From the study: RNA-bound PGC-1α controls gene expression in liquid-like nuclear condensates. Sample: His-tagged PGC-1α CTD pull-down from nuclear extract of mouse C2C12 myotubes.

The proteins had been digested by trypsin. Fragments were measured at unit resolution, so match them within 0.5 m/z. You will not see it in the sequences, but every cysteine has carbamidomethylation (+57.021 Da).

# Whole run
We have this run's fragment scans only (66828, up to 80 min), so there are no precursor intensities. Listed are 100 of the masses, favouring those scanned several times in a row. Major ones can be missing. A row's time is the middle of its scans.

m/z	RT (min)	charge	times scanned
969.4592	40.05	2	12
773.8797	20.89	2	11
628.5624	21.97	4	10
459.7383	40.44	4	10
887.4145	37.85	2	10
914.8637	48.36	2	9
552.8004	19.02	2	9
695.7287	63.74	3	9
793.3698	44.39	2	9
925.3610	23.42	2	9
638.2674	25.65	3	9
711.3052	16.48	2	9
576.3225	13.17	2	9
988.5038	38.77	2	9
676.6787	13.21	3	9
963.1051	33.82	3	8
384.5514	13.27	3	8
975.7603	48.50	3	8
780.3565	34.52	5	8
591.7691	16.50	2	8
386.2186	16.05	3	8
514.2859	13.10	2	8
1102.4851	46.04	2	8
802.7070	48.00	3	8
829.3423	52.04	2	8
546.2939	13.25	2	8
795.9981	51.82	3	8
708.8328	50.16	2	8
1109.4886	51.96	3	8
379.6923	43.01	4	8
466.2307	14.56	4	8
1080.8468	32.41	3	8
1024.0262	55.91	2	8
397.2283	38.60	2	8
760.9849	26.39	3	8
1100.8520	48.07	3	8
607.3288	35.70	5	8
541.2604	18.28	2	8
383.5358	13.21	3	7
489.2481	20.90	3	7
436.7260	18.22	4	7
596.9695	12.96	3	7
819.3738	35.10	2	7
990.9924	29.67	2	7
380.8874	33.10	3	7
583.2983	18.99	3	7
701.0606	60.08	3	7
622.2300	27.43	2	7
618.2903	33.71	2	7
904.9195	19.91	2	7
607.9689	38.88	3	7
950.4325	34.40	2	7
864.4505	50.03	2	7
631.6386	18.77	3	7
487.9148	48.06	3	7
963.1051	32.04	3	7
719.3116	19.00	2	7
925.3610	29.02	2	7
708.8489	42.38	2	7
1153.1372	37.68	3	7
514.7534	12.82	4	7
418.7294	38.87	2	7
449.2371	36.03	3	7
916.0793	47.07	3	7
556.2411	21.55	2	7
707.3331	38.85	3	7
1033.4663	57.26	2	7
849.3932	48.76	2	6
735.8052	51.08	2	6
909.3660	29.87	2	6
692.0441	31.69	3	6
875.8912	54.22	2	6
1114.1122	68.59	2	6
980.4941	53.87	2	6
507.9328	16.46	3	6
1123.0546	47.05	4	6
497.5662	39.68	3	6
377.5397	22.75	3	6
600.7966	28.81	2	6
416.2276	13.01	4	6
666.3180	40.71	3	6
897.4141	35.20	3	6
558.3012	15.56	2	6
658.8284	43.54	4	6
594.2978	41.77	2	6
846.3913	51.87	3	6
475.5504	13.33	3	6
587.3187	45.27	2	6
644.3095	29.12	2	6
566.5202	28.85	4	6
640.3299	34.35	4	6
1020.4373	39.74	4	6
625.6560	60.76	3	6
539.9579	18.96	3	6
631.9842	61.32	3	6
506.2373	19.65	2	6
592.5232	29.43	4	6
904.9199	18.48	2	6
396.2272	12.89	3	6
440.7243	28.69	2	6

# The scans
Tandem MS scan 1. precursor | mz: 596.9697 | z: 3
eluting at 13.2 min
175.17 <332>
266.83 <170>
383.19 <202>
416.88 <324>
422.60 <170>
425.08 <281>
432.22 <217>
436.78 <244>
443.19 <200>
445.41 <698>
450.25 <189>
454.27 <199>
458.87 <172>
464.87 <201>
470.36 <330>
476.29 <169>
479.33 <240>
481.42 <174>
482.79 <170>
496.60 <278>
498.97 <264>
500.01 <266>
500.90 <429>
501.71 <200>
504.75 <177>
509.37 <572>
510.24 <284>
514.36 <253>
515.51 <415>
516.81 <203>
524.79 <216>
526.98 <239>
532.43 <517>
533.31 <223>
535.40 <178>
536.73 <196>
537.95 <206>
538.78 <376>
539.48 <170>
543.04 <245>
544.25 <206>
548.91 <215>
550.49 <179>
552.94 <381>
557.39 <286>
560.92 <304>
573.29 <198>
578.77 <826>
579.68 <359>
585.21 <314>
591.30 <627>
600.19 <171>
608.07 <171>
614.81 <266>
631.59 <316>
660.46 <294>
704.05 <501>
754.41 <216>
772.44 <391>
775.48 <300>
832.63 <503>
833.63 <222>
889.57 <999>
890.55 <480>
Best candidate: ASSHSSQSQGGGSVTKKR - 0.99
From: Prelamin-A/C (Lmna, P48678)
Annotation:
175.17  y_1
266.83  y_4(2+)
383.19  b_4
416.88  y_8(2+)
445.41  y_9(2+)
470.36  b_5
479.33  b_10(2+)
498.97  b_11-H2O(2+)
509.37  y_10(2+)
514.36  y_4-H2O
532.43  y_4
533.31  y_4+i
552.94  y_11(2+)
557.39  b_6
591.30  precursor-H2O(3+)
631.59  y_5
660.46  y_13(2+)
704.05  y_14(2+)
754.41  b_8-H2O
772.44  b_8 or y_15(2+)
775.48  y_7
832.63  y_8
833.63  y_8+i
889.57  y_9
890.55  y_9+i

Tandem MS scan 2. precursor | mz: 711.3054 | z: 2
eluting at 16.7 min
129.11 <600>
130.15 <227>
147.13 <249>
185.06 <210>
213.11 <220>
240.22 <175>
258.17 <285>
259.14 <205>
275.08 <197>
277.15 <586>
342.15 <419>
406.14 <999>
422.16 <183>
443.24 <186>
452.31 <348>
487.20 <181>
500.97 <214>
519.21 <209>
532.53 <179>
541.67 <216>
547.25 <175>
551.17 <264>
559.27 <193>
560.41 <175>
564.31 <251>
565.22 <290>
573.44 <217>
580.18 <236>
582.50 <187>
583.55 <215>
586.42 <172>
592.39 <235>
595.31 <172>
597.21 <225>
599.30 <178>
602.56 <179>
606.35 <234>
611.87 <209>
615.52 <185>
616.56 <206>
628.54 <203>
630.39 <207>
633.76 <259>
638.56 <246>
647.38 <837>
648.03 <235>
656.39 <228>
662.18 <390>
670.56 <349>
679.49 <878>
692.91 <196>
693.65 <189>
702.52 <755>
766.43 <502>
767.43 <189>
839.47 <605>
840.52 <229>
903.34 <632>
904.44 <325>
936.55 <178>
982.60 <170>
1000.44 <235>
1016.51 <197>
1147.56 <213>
Best candidate: M(ox)EELHSQEM(ox)QK - 0.99
From: Splicing factor, proline- and glutamine-rich (Sfpq, Q8VIJ6)
Annotation:
129.11  y_1-H2O
147.13  y_1
258.17  y_2-NH3
275.08  y_2
277.15  b_2
406.14  b_3
422.16  y_3
452.31  y_7(2+)
519.21  b_4
551.17  y_4
573.44  y_9(2+)
656.39  b_5
679.49  y_5
702.52  precursor-H2O(2+)
766.43  y_6
767.43  y_6+i
903.34  y_7
904.44  y_7+i
1000.44  b_8
1016.51  y_8
1147.56  b_9

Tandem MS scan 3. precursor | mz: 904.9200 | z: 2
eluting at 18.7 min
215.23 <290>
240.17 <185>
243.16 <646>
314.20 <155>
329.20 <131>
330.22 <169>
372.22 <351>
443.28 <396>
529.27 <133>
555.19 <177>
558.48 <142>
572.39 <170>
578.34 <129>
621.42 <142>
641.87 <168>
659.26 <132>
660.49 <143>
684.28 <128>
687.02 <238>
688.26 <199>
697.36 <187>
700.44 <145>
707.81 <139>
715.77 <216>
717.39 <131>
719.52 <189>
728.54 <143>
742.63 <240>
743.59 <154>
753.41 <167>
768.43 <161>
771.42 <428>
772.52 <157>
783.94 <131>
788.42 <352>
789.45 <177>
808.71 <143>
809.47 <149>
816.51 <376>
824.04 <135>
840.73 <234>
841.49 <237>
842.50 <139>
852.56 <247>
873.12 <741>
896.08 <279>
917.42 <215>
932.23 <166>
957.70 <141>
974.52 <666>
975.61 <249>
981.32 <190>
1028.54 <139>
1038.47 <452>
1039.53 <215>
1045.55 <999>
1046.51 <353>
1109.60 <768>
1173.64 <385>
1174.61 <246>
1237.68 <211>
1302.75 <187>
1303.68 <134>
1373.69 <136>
Best candidate: LEEAEKAADESERGM(ox)K - 0.99
From: Tropomyosin beta chain (Tpm2, P58774) (or a close relative)
Annotation:
215.23  a_2
243.16  b_2
372.22  b_3
443.28  b_4
572.39  b_5
700.44  b_6
719.52  y_13(2+)
753.41  b_7-H2O
771.42  b_7
772.52  b_7+i
783.94  y_14(2+)
852.56  y_7
896.08  precursor-H2O(2+)
1038.47  y_9
1039.53  y_9+i
1109.60  y_10
1173.64  b_11
1174.61  b_11+i
1237.68  y_11
1302.75  b_12
1303.68  b_12+i

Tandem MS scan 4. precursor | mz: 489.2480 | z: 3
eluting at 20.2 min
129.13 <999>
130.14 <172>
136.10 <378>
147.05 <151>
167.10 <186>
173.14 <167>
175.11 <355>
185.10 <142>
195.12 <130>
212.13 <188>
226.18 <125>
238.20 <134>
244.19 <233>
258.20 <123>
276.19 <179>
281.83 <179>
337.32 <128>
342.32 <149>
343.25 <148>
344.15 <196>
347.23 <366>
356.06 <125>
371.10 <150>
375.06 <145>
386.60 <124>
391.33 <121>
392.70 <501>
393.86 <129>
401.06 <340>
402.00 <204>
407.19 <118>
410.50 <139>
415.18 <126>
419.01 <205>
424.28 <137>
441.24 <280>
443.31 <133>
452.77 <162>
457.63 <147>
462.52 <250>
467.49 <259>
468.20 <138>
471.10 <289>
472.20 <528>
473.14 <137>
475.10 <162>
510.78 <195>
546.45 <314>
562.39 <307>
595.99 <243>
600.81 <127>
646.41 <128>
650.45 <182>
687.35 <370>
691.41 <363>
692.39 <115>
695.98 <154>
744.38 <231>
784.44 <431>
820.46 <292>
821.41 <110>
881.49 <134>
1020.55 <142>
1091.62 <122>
Best candidate: M(ox)KVASLEESKGDR - 0.99
From: Cytoskeleton-associated protein 4 (Ckap4, Q8BMK4)
Annotation:
175.11  y_1
238.20  y_4(2+)
258.20  b_2-H2O
276.19  b_2
281.83  y_5(2+)
347.23  y_3
452.77  b_8(2+)
467.49  y_8(2+)
510.78  y_9(2+)
546.45  y_10(2+)
562.39  y_5
595.99  y_11(2+)
646.41  b_6 or b_12(2+)
691.41  y_6
692.39  y_6+i
820.46  y_7
821.41  y_7+i
1020.55  y_9
1091.62  y_10

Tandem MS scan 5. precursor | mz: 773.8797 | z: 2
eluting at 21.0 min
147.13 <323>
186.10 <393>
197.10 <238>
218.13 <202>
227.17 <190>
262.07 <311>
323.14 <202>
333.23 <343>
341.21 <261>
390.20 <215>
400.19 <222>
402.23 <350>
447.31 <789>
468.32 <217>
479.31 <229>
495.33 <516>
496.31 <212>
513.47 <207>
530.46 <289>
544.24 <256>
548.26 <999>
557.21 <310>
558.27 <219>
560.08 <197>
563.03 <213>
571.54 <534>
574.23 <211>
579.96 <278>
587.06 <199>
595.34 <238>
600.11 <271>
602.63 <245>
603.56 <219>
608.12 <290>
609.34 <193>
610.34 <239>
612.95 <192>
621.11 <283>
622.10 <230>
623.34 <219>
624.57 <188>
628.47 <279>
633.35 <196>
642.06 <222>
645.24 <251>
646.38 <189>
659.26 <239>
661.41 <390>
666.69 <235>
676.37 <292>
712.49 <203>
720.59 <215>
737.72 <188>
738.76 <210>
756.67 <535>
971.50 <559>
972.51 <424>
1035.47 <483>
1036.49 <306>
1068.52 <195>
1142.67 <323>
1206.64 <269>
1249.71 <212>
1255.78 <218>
Best candidate: KVLGNPSNEEM(ox)NAK - 0.99
From: Myosin light chain 1/3, skeletal muscle isoform (Myl1, P05977)
Annotation:
147.13  y_1
218.13  y_2
323.14  b_3-H2O
341.21  b_3
479.31  y_4
495.33  b_5-NH3
496.31  b_5-NH3+i
608.12  y_5
1035.47  y_9
1036.49  y_9+i
1068.52  b_10
1206.64  y_11

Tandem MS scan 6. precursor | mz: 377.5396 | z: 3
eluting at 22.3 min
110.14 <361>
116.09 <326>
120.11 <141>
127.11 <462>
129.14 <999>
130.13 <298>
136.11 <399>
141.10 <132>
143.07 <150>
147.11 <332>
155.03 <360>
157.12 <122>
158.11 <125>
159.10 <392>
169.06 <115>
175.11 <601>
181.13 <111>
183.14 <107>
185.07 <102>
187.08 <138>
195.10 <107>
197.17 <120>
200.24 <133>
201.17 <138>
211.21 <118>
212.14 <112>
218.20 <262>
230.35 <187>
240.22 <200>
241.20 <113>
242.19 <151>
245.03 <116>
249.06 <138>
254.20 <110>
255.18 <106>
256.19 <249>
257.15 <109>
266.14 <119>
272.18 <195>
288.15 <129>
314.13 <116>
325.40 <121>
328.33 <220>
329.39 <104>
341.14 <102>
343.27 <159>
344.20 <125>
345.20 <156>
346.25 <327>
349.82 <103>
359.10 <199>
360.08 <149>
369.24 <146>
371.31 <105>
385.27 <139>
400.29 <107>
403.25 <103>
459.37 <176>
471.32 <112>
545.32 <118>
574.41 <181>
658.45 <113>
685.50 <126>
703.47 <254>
Best candidate: GPSSVEDIKAK - 0.99
From: Nucleophosmin (Npm1, Q61937)
Annotation:
127.11  a_2
129.14  y_1-H2O
147.11  y_1
155.03  b_2
201.17  y_2-NH3
218.20  y_2
242.19  b_3
346.25  y_3
459.37  y_4
574.41  y_5
703.47  y_6

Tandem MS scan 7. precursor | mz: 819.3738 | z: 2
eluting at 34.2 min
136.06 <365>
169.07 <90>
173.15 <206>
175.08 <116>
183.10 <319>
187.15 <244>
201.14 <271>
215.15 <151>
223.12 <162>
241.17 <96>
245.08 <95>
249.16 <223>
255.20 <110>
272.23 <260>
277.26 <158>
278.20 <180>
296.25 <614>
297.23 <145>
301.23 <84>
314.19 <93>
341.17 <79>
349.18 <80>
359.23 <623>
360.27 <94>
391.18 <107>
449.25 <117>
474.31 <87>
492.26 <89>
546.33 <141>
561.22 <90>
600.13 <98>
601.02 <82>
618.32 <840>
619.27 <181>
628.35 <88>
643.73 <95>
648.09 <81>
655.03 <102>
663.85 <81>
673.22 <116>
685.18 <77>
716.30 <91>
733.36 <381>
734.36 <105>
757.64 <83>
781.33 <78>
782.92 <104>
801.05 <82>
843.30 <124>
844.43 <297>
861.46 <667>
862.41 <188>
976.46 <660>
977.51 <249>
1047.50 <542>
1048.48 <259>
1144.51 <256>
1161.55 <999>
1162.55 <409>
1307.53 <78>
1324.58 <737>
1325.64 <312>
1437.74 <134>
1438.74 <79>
Best candidate: VTLYNADQDGSDSPR - 0.99
From: Forkhead box protein J3 (Foxj3, Q8BUR3)
Annotation:
136.06  imm(Y)
173.15  a_2
175.08  y_1
183.10  b_2-H2O
201.14  b_2
255.20  y_2-NH3
272.23  y_2
296.25  b_3-H2O
314.19  b_3
341.17  y_3-H2O
359.23  y_3
360.27  y_3+i
449.25  a_4
474.31  y_4
561.22  y_5
618.32  y_6
619.27  y_6+i
716.30  y_7-NH3
733.36  y_7
734.36  y_7+i
844.43  y_8-NH3
861.46  y_8
862.41  y_8+i
976.46  y_9
977.51  y_9+i
1047.50  y_10
1048.48  y_10+i
1144.51  y_11-NH3
1161.55  y_11
1162.55  y_11+i
1307.53  y_12-NH3
1324.58  y_12
1325.64  y_12+i
1437.74  y_13
1438.74  y_13+i

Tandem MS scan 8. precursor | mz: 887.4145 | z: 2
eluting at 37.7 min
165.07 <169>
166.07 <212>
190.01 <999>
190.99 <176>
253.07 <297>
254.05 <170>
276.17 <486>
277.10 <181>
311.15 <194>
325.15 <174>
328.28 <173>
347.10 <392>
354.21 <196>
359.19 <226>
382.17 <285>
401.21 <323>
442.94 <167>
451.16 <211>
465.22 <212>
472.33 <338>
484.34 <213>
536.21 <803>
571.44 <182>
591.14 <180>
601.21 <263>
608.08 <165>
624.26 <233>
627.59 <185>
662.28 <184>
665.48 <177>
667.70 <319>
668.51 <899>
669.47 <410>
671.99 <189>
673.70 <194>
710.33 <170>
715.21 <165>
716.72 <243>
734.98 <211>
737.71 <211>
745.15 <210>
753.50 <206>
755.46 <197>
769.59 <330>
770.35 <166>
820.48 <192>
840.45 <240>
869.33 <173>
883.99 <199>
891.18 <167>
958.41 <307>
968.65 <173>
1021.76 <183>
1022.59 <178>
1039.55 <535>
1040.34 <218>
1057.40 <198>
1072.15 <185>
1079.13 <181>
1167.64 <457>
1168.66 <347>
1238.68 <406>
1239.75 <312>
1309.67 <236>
Best candidate: (ac)-M(ox)FQAAGAAQATPSHEAK - 0.98
From: LIM domain-containing protein 2 (Limd2, Q8BGB5)
Annotation:
190.01  b_1
347.10  y_3
465.22  b_3
484.34  y_4
536.21  b_4
571.44  y_5
668.51  y_6
669.47  y_6+i
769.59  y_7
840.45  y_8
968.65  y_9
1039.55  y_10
1167.64  y_12
1168.66  y_12+i
1238.68  y_13
1239.75  y_13+i
1309.67  y_14

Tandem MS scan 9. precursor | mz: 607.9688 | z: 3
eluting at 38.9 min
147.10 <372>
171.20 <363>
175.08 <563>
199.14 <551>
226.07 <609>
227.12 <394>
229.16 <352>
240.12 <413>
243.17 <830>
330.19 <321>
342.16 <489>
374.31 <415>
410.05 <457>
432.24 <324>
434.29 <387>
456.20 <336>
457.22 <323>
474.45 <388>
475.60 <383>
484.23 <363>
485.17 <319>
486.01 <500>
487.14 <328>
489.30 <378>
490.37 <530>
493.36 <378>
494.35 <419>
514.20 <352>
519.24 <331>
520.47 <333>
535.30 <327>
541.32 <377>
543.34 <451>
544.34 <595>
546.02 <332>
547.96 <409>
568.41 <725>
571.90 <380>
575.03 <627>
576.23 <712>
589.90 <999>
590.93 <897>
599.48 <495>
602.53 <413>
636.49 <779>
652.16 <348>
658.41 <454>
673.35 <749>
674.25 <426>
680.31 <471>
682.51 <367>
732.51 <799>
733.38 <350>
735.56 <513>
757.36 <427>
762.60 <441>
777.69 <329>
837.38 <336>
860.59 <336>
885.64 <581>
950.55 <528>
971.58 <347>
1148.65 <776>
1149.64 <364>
Best candidate: NQVAM(ox)NPTNTVFDAKR - 0.99
From: Heat shock cognate 71 kDa protein (Hspa8, P63017)
Annotation:
175.08  y_1
243.17  b_2
342.16  b_3
374.31  y_3
489.30  y_4
544.34  b_10(2+)
575.03  y_10(2+)
636.49  y_5
735.56  y_6
950.55  y_8
1148.65  y_10
1149.64  y_10+i

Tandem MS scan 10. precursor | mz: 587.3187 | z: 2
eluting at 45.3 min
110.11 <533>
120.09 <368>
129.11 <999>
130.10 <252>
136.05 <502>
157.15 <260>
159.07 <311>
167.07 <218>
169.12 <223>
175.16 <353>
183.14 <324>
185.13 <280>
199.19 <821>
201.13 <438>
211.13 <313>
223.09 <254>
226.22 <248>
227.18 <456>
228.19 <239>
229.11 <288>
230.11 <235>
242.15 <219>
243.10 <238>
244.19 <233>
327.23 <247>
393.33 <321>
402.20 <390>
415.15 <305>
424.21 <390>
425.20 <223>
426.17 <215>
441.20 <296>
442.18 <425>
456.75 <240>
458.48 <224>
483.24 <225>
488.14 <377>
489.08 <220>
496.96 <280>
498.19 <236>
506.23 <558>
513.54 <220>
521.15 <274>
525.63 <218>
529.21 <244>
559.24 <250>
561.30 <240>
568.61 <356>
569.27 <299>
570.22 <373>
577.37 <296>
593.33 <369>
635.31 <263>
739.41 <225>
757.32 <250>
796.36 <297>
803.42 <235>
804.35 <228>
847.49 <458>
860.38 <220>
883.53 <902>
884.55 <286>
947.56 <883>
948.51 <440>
Best candidate: LISGPLSPM(ox)SR - 0.99
From: Protein PRRC2A (Prrc2a, Q7TSC1)
Annotation:
157.15  y_1-H2O
175.16  y_1
199.19  a_2
227.18  b_2
402.20  y_7(2+)
506.23  y_4
593.33  y_5
803.42  y_7
860.38  y_8
947.56  y_9
948.51  y_9+i

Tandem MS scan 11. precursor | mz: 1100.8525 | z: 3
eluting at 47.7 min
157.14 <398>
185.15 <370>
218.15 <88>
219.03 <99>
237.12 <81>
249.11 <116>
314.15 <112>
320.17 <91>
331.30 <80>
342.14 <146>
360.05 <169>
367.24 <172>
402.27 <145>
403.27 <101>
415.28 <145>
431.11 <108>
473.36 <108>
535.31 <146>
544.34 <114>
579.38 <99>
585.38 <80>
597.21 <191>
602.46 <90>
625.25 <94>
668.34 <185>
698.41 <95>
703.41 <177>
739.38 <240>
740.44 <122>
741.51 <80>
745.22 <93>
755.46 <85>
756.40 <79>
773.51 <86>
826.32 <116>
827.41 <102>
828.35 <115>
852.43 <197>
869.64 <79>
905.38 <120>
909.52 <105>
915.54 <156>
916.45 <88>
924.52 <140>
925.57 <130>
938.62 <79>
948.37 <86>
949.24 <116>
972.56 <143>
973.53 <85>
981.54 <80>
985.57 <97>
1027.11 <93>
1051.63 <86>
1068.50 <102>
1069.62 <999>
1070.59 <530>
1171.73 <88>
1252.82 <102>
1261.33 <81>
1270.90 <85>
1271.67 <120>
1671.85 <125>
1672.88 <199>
Best candidate: ALETM(ox)AEQTTDVVHSPSTDTTPGPDTEAALAK - 0.99
From: Microtubule-associated protein 4 (Map4, P27546)
Annotation:
157.14  a_2
185.15  b_2
218.15  y_2
314.15  b_3
331.30  y_3
402.27  y_4
415.28  b_4
473.36  y_5
535.31  y_11(2+)
544.34  b_5-H2O
585.38  y_6-NH3
602.46  y_6
703.41  y_7
915.54  y_9
916.45  y_9+i
948.37  y_19(2+)
972.56  y_10
973.53  y_10+i
1051.63  y_11-H2O
1069.62  y_11
1070.59  y_11+i
1261.33  y_25-H2O(2+)
1271.67  y_13
1671.85  y_17

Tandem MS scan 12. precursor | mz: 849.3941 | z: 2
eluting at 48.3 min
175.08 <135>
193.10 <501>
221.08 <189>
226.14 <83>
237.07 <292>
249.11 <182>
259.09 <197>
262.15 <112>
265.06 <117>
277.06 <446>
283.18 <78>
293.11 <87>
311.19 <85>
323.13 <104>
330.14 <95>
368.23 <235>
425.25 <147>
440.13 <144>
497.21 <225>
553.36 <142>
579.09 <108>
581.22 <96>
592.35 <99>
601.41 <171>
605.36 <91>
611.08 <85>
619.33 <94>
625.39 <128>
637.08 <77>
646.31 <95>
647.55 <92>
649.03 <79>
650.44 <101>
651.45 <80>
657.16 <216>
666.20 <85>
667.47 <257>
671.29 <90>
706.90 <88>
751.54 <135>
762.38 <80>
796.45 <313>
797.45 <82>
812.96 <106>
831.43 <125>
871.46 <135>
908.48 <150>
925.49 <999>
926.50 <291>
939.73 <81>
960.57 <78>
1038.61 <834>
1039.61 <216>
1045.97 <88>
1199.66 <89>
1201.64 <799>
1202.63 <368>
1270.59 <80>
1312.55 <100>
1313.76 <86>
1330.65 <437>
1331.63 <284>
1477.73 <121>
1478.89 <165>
Best candidate: GYFEYIEENKYSR - 0.99
From: Heterogeneous nuclear ribonucleoprotein U (Hnrnpu, Q8VEK3)
Annotation:
175.08  y_1
193.10  a_2
221.08  b_2
262.15  y_2
368.23  b_3
425.25  y_3
497.21  b_4
553.36  y_4
601.41  y_9(2+)
650.44  y_5-NH3
667.47  y_5
762.38  b_12(2+)
796.45  y_6
797.45  y_6+i
908.48  y_7-NH3
925.49  y_7
926.50  y_7+i
1038.61  y_8
1039.61  y_8+i
1201.64  y_9
1202.63  y_9+i
1330.65  y_10
1331.63  y_10+i
1477.73  y_11

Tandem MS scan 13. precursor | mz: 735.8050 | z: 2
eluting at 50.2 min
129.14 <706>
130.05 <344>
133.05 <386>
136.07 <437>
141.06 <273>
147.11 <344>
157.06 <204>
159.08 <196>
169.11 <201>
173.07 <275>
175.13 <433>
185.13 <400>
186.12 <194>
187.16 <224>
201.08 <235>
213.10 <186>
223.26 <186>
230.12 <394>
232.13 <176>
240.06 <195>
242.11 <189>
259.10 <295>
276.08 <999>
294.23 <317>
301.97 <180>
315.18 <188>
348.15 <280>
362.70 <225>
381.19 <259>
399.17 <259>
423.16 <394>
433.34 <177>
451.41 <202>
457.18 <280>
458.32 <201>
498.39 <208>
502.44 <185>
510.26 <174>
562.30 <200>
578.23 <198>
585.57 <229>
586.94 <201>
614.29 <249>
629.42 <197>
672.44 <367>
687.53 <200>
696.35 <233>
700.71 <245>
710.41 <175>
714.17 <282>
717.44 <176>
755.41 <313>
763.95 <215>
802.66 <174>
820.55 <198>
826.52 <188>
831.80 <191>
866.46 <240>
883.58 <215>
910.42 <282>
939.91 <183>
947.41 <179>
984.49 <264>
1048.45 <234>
Best candidate: CDFTQM(ox)SQYFK - 0.99
From: DNA topoisomerase 1 (Top1, Q04750)
Annotation:
129.14  y_1-H2O
133.05  a_1
136.07  imm(Y)
147.11  y_1
276.08  b_2
294.23  y_2
423.16  b_3
457.18  y_3
672.44  y_5
947.41  y_7
1048.45  y_8

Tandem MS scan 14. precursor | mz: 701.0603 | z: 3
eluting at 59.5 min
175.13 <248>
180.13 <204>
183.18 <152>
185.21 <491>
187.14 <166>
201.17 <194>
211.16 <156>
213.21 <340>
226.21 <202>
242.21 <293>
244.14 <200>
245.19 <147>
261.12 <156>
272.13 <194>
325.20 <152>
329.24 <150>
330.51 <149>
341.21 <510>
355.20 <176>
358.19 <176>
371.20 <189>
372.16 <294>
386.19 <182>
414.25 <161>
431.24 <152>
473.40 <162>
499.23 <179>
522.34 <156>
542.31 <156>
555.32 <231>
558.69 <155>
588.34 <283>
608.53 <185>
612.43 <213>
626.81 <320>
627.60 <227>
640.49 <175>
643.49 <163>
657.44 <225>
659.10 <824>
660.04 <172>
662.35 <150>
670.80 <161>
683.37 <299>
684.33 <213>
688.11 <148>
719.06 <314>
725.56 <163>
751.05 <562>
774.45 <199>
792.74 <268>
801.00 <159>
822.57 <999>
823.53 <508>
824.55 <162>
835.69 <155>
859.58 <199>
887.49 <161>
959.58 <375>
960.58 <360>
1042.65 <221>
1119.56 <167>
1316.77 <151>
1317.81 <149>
Best candidate: VIQLM(ox)PSPIM(ox)HPLILNPR - 0.99
From: Transcription factor ETV6 (Etv6, P97360)
Annotation:
175.13  y_1
185.21  a_2
213.21  b_2
272.13  y_2
341.21  b_3
386.19  y_3
499.23  y_4
612.43  y_5
640.49  b_11(2+)
659.10  y_11(2+)
725.56  y_6
751.05  y_13(2+)
822.57  y_7
823.53  y_7+i
959.58  y_8
1316.77  y_11
1317.81  y_11+i

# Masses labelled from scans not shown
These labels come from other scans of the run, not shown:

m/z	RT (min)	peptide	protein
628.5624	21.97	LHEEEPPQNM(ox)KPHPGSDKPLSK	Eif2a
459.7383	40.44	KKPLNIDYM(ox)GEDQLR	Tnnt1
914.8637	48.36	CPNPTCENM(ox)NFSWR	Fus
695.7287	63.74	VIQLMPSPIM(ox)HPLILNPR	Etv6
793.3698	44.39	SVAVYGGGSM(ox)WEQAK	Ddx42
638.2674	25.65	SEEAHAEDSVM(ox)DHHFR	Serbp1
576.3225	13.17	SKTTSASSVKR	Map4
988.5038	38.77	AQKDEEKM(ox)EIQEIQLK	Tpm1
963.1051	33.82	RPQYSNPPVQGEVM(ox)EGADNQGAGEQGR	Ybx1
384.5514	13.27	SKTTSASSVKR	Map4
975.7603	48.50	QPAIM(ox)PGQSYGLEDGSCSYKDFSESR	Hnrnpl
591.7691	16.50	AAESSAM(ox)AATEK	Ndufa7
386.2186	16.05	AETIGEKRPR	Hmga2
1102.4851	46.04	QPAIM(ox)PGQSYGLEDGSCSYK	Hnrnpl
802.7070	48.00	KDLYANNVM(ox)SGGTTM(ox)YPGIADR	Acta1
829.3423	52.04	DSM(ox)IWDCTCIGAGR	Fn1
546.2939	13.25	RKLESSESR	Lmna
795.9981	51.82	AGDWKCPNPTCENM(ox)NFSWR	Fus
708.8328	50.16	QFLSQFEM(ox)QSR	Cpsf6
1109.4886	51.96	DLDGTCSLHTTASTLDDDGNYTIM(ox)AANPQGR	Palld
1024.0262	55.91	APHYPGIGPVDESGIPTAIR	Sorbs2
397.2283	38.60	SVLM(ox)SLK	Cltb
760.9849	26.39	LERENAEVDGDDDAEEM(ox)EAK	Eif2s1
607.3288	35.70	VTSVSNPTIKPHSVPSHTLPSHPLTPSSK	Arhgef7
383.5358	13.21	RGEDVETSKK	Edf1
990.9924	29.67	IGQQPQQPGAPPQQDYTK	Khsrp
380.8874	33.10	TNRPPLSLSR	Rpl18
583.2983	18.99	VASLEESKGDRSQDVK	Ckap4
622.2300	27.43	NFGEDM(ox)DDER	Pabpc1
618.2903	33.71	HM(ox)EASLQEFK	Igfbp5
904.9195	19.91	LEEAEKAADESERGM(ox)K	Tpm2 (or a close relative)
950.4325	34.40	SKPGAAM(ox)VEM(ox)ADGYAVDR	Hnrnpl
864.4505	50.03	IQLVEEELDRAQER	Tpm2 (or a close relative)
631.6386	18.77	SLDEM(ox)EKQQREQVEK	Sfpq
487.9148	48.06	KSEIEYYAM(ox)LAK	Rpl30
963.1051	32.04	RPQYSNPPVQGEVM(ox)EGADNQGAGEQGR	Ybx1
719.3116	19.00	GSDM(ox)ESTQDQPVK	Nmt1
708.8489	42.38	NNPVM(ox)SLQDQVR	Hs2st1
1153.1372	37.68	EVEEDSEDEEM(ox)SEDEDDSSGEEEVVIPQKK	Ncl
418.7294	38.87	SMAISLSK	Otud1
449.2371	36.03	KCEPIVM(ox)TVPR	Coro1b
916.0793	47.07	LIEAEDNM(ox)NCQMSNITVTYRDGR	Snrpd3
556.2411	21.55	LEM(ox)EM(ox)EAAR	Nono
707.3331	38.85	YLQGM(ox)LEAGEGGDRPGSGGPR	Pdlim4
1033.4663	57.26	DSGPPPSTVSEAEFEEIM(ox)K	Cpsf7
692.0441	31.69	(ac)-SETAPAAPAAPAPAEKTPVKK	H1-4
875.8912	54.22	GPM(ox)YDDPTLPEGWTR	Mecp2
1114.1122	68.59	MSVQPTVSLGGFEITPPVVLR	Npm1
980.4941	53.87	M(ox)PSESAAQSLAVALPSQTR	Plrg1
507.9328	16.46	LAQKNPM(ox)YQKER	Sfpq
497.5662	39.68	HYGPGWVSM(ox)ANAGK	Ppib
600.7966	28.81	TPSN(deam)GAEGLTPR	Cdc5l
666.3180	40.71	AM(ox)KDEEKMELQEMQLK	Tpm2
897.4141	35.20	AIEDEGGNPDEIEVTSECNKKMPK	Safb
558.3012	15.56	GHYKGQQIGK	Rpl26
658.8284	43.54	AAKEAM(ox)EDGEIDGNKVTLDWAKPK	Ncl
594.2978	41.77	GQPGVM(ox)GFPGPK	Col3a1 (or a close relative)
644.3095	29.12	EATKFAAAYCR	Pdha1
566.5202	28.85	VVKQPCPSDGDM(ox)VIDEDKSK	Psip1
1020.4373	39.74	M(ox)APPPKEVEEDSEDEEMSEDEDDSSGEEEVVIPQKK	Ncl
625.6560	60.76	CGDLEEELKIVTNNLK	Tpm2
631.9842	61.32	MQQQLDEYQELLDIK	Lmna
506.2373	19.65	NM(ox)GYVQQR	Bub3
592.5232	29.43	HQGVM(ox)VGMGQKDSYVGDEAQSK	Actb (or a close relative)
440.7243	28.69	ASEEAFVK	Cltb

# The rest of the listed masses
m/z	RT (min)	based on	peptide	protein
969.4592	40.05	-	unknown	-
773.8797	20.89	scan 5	KVLGNPSNEEM(ox)NAK	Myl1
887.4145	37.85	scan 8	(ac)-M(ox)FQAAGAAQATPSHEAK	Limd2
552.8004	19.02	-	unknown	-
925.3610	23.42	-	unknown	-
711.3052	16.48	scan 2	M(ox)EELHSQEM(ox)QK	Sfpq
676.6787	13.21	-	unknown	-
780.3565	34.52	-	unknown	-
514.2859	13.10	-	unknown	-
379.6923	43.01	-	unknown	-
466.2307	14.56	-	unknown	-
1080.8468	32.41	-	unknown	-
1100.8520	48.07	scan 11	ALETM(ox)AEQTTDVVHSPSTDTTPGPDTEAALAK	Map4
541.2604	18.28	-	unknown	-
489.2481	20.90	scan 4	M(ox)KVASLEESKGDR	Ckap4
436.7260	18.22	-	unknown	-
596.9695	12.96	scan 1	ASSHSSQSQGGGSVTKKR	Lmna
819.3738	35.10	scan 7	VTLYNADQDGSDSPR	Foxj3
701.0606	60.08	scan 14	VIQLM(ox)PSPIM(ox)HPLILNPR	Etv6
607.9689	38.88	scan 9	NQVAM(ox)NPTNTVFDAKR	Hspa8
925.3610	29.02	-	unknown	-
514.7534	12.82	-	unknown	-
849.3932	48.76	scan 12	GYFEYIEENKYSR	Hnrnpu
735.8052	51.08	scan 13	CDFTQM(ox)SQYFK	Top1
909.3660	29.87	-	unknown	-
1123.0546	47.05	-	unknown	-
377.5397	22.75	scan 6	GPSSVEDIKAK	Npm1
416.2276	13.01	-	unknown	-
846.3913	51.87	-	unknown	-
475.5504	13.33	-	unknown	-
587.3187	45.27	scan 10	LISGPLSPM(ox)SR	Prrc2a
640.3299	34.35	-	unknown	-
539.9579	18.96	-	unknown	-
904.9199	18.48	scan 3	LEEAEKAADESERGM(ox)K	Tpm2 (or a close relative)
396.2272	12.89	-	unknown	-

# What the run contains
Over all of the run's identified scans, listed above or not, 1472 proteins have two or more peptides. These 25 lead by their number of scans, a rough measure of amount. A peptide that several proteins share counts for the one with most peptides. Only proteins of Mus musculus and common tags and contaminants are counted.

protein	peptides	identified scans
Splicing factor, proline- and glutamine-rich (Sfpq, Q8VIJ6)	88	347
Fibronectin (Fn1, P11276)	140	261
Tropomyosin beta chain (Tpm2, P58774)	83	238
Non-POU domain-containing octamer-binding protein (Nono, Q99K48)	73	234
Nascent polypeptide-associated complex subunit alpha, muscle-specific form (Naca, P70670)	153	227
Microtubule-associated protein 4 (Map4, P27546)	99	227
Prelamin-A/C (Lmna, P48678)	102	219
Filamin-A (Flna, Q8BTM8)	149	218
Actin, cytoplasmic 1 (Actb, P60710)	46	199
Nucleolin (Ncl, P09405)	92	187
Protein PRRC2C (Prrc2c, Q3TLH4)	124	182
Collagen alpha-1(III) chain (Col3a1, P08121)	78	171
Heterogeneous nuclear ribonucleoprotein L (Hnrnpl, Q8R081)	52	166
Cytoskeleton-associated protein 4 (Ckap4, Q8BMK4)	72	162
DNA topoisomerase 1 (Top1, Q04750)	84	151
Heterogeneous nuclear ribonucleoprotein U (Hnrnpu, Q8VEK3)	68	144
Tropomyosin alpha-1 chain (Tpm1, P58771)	56	136
Caldesmon 1 (Cald1, E9QA16)	69	135
Splicing factor 3A subunit 1 (Sf3a1, Q8K4Z5)	60	129
Keratin, type II cytoskeletal 1 (KRT1, P04264, Homo sapiens), a common contaminant	73	127
Transitional endoplasmic reticulum ATPase (Vcp, Q01853)	72	127
SERPINE1 mRNA-binding protein 1 (Serbp1, Q9CY58)	56	124
Tight junction protein 1 (Tjp1, P39447)	90	123
Filamin-B (Flnb, Q80X90)	100	120
Heterogeneous nuclear ribonucleoprotein A1 (Hnrnpa1, P49312)	46	120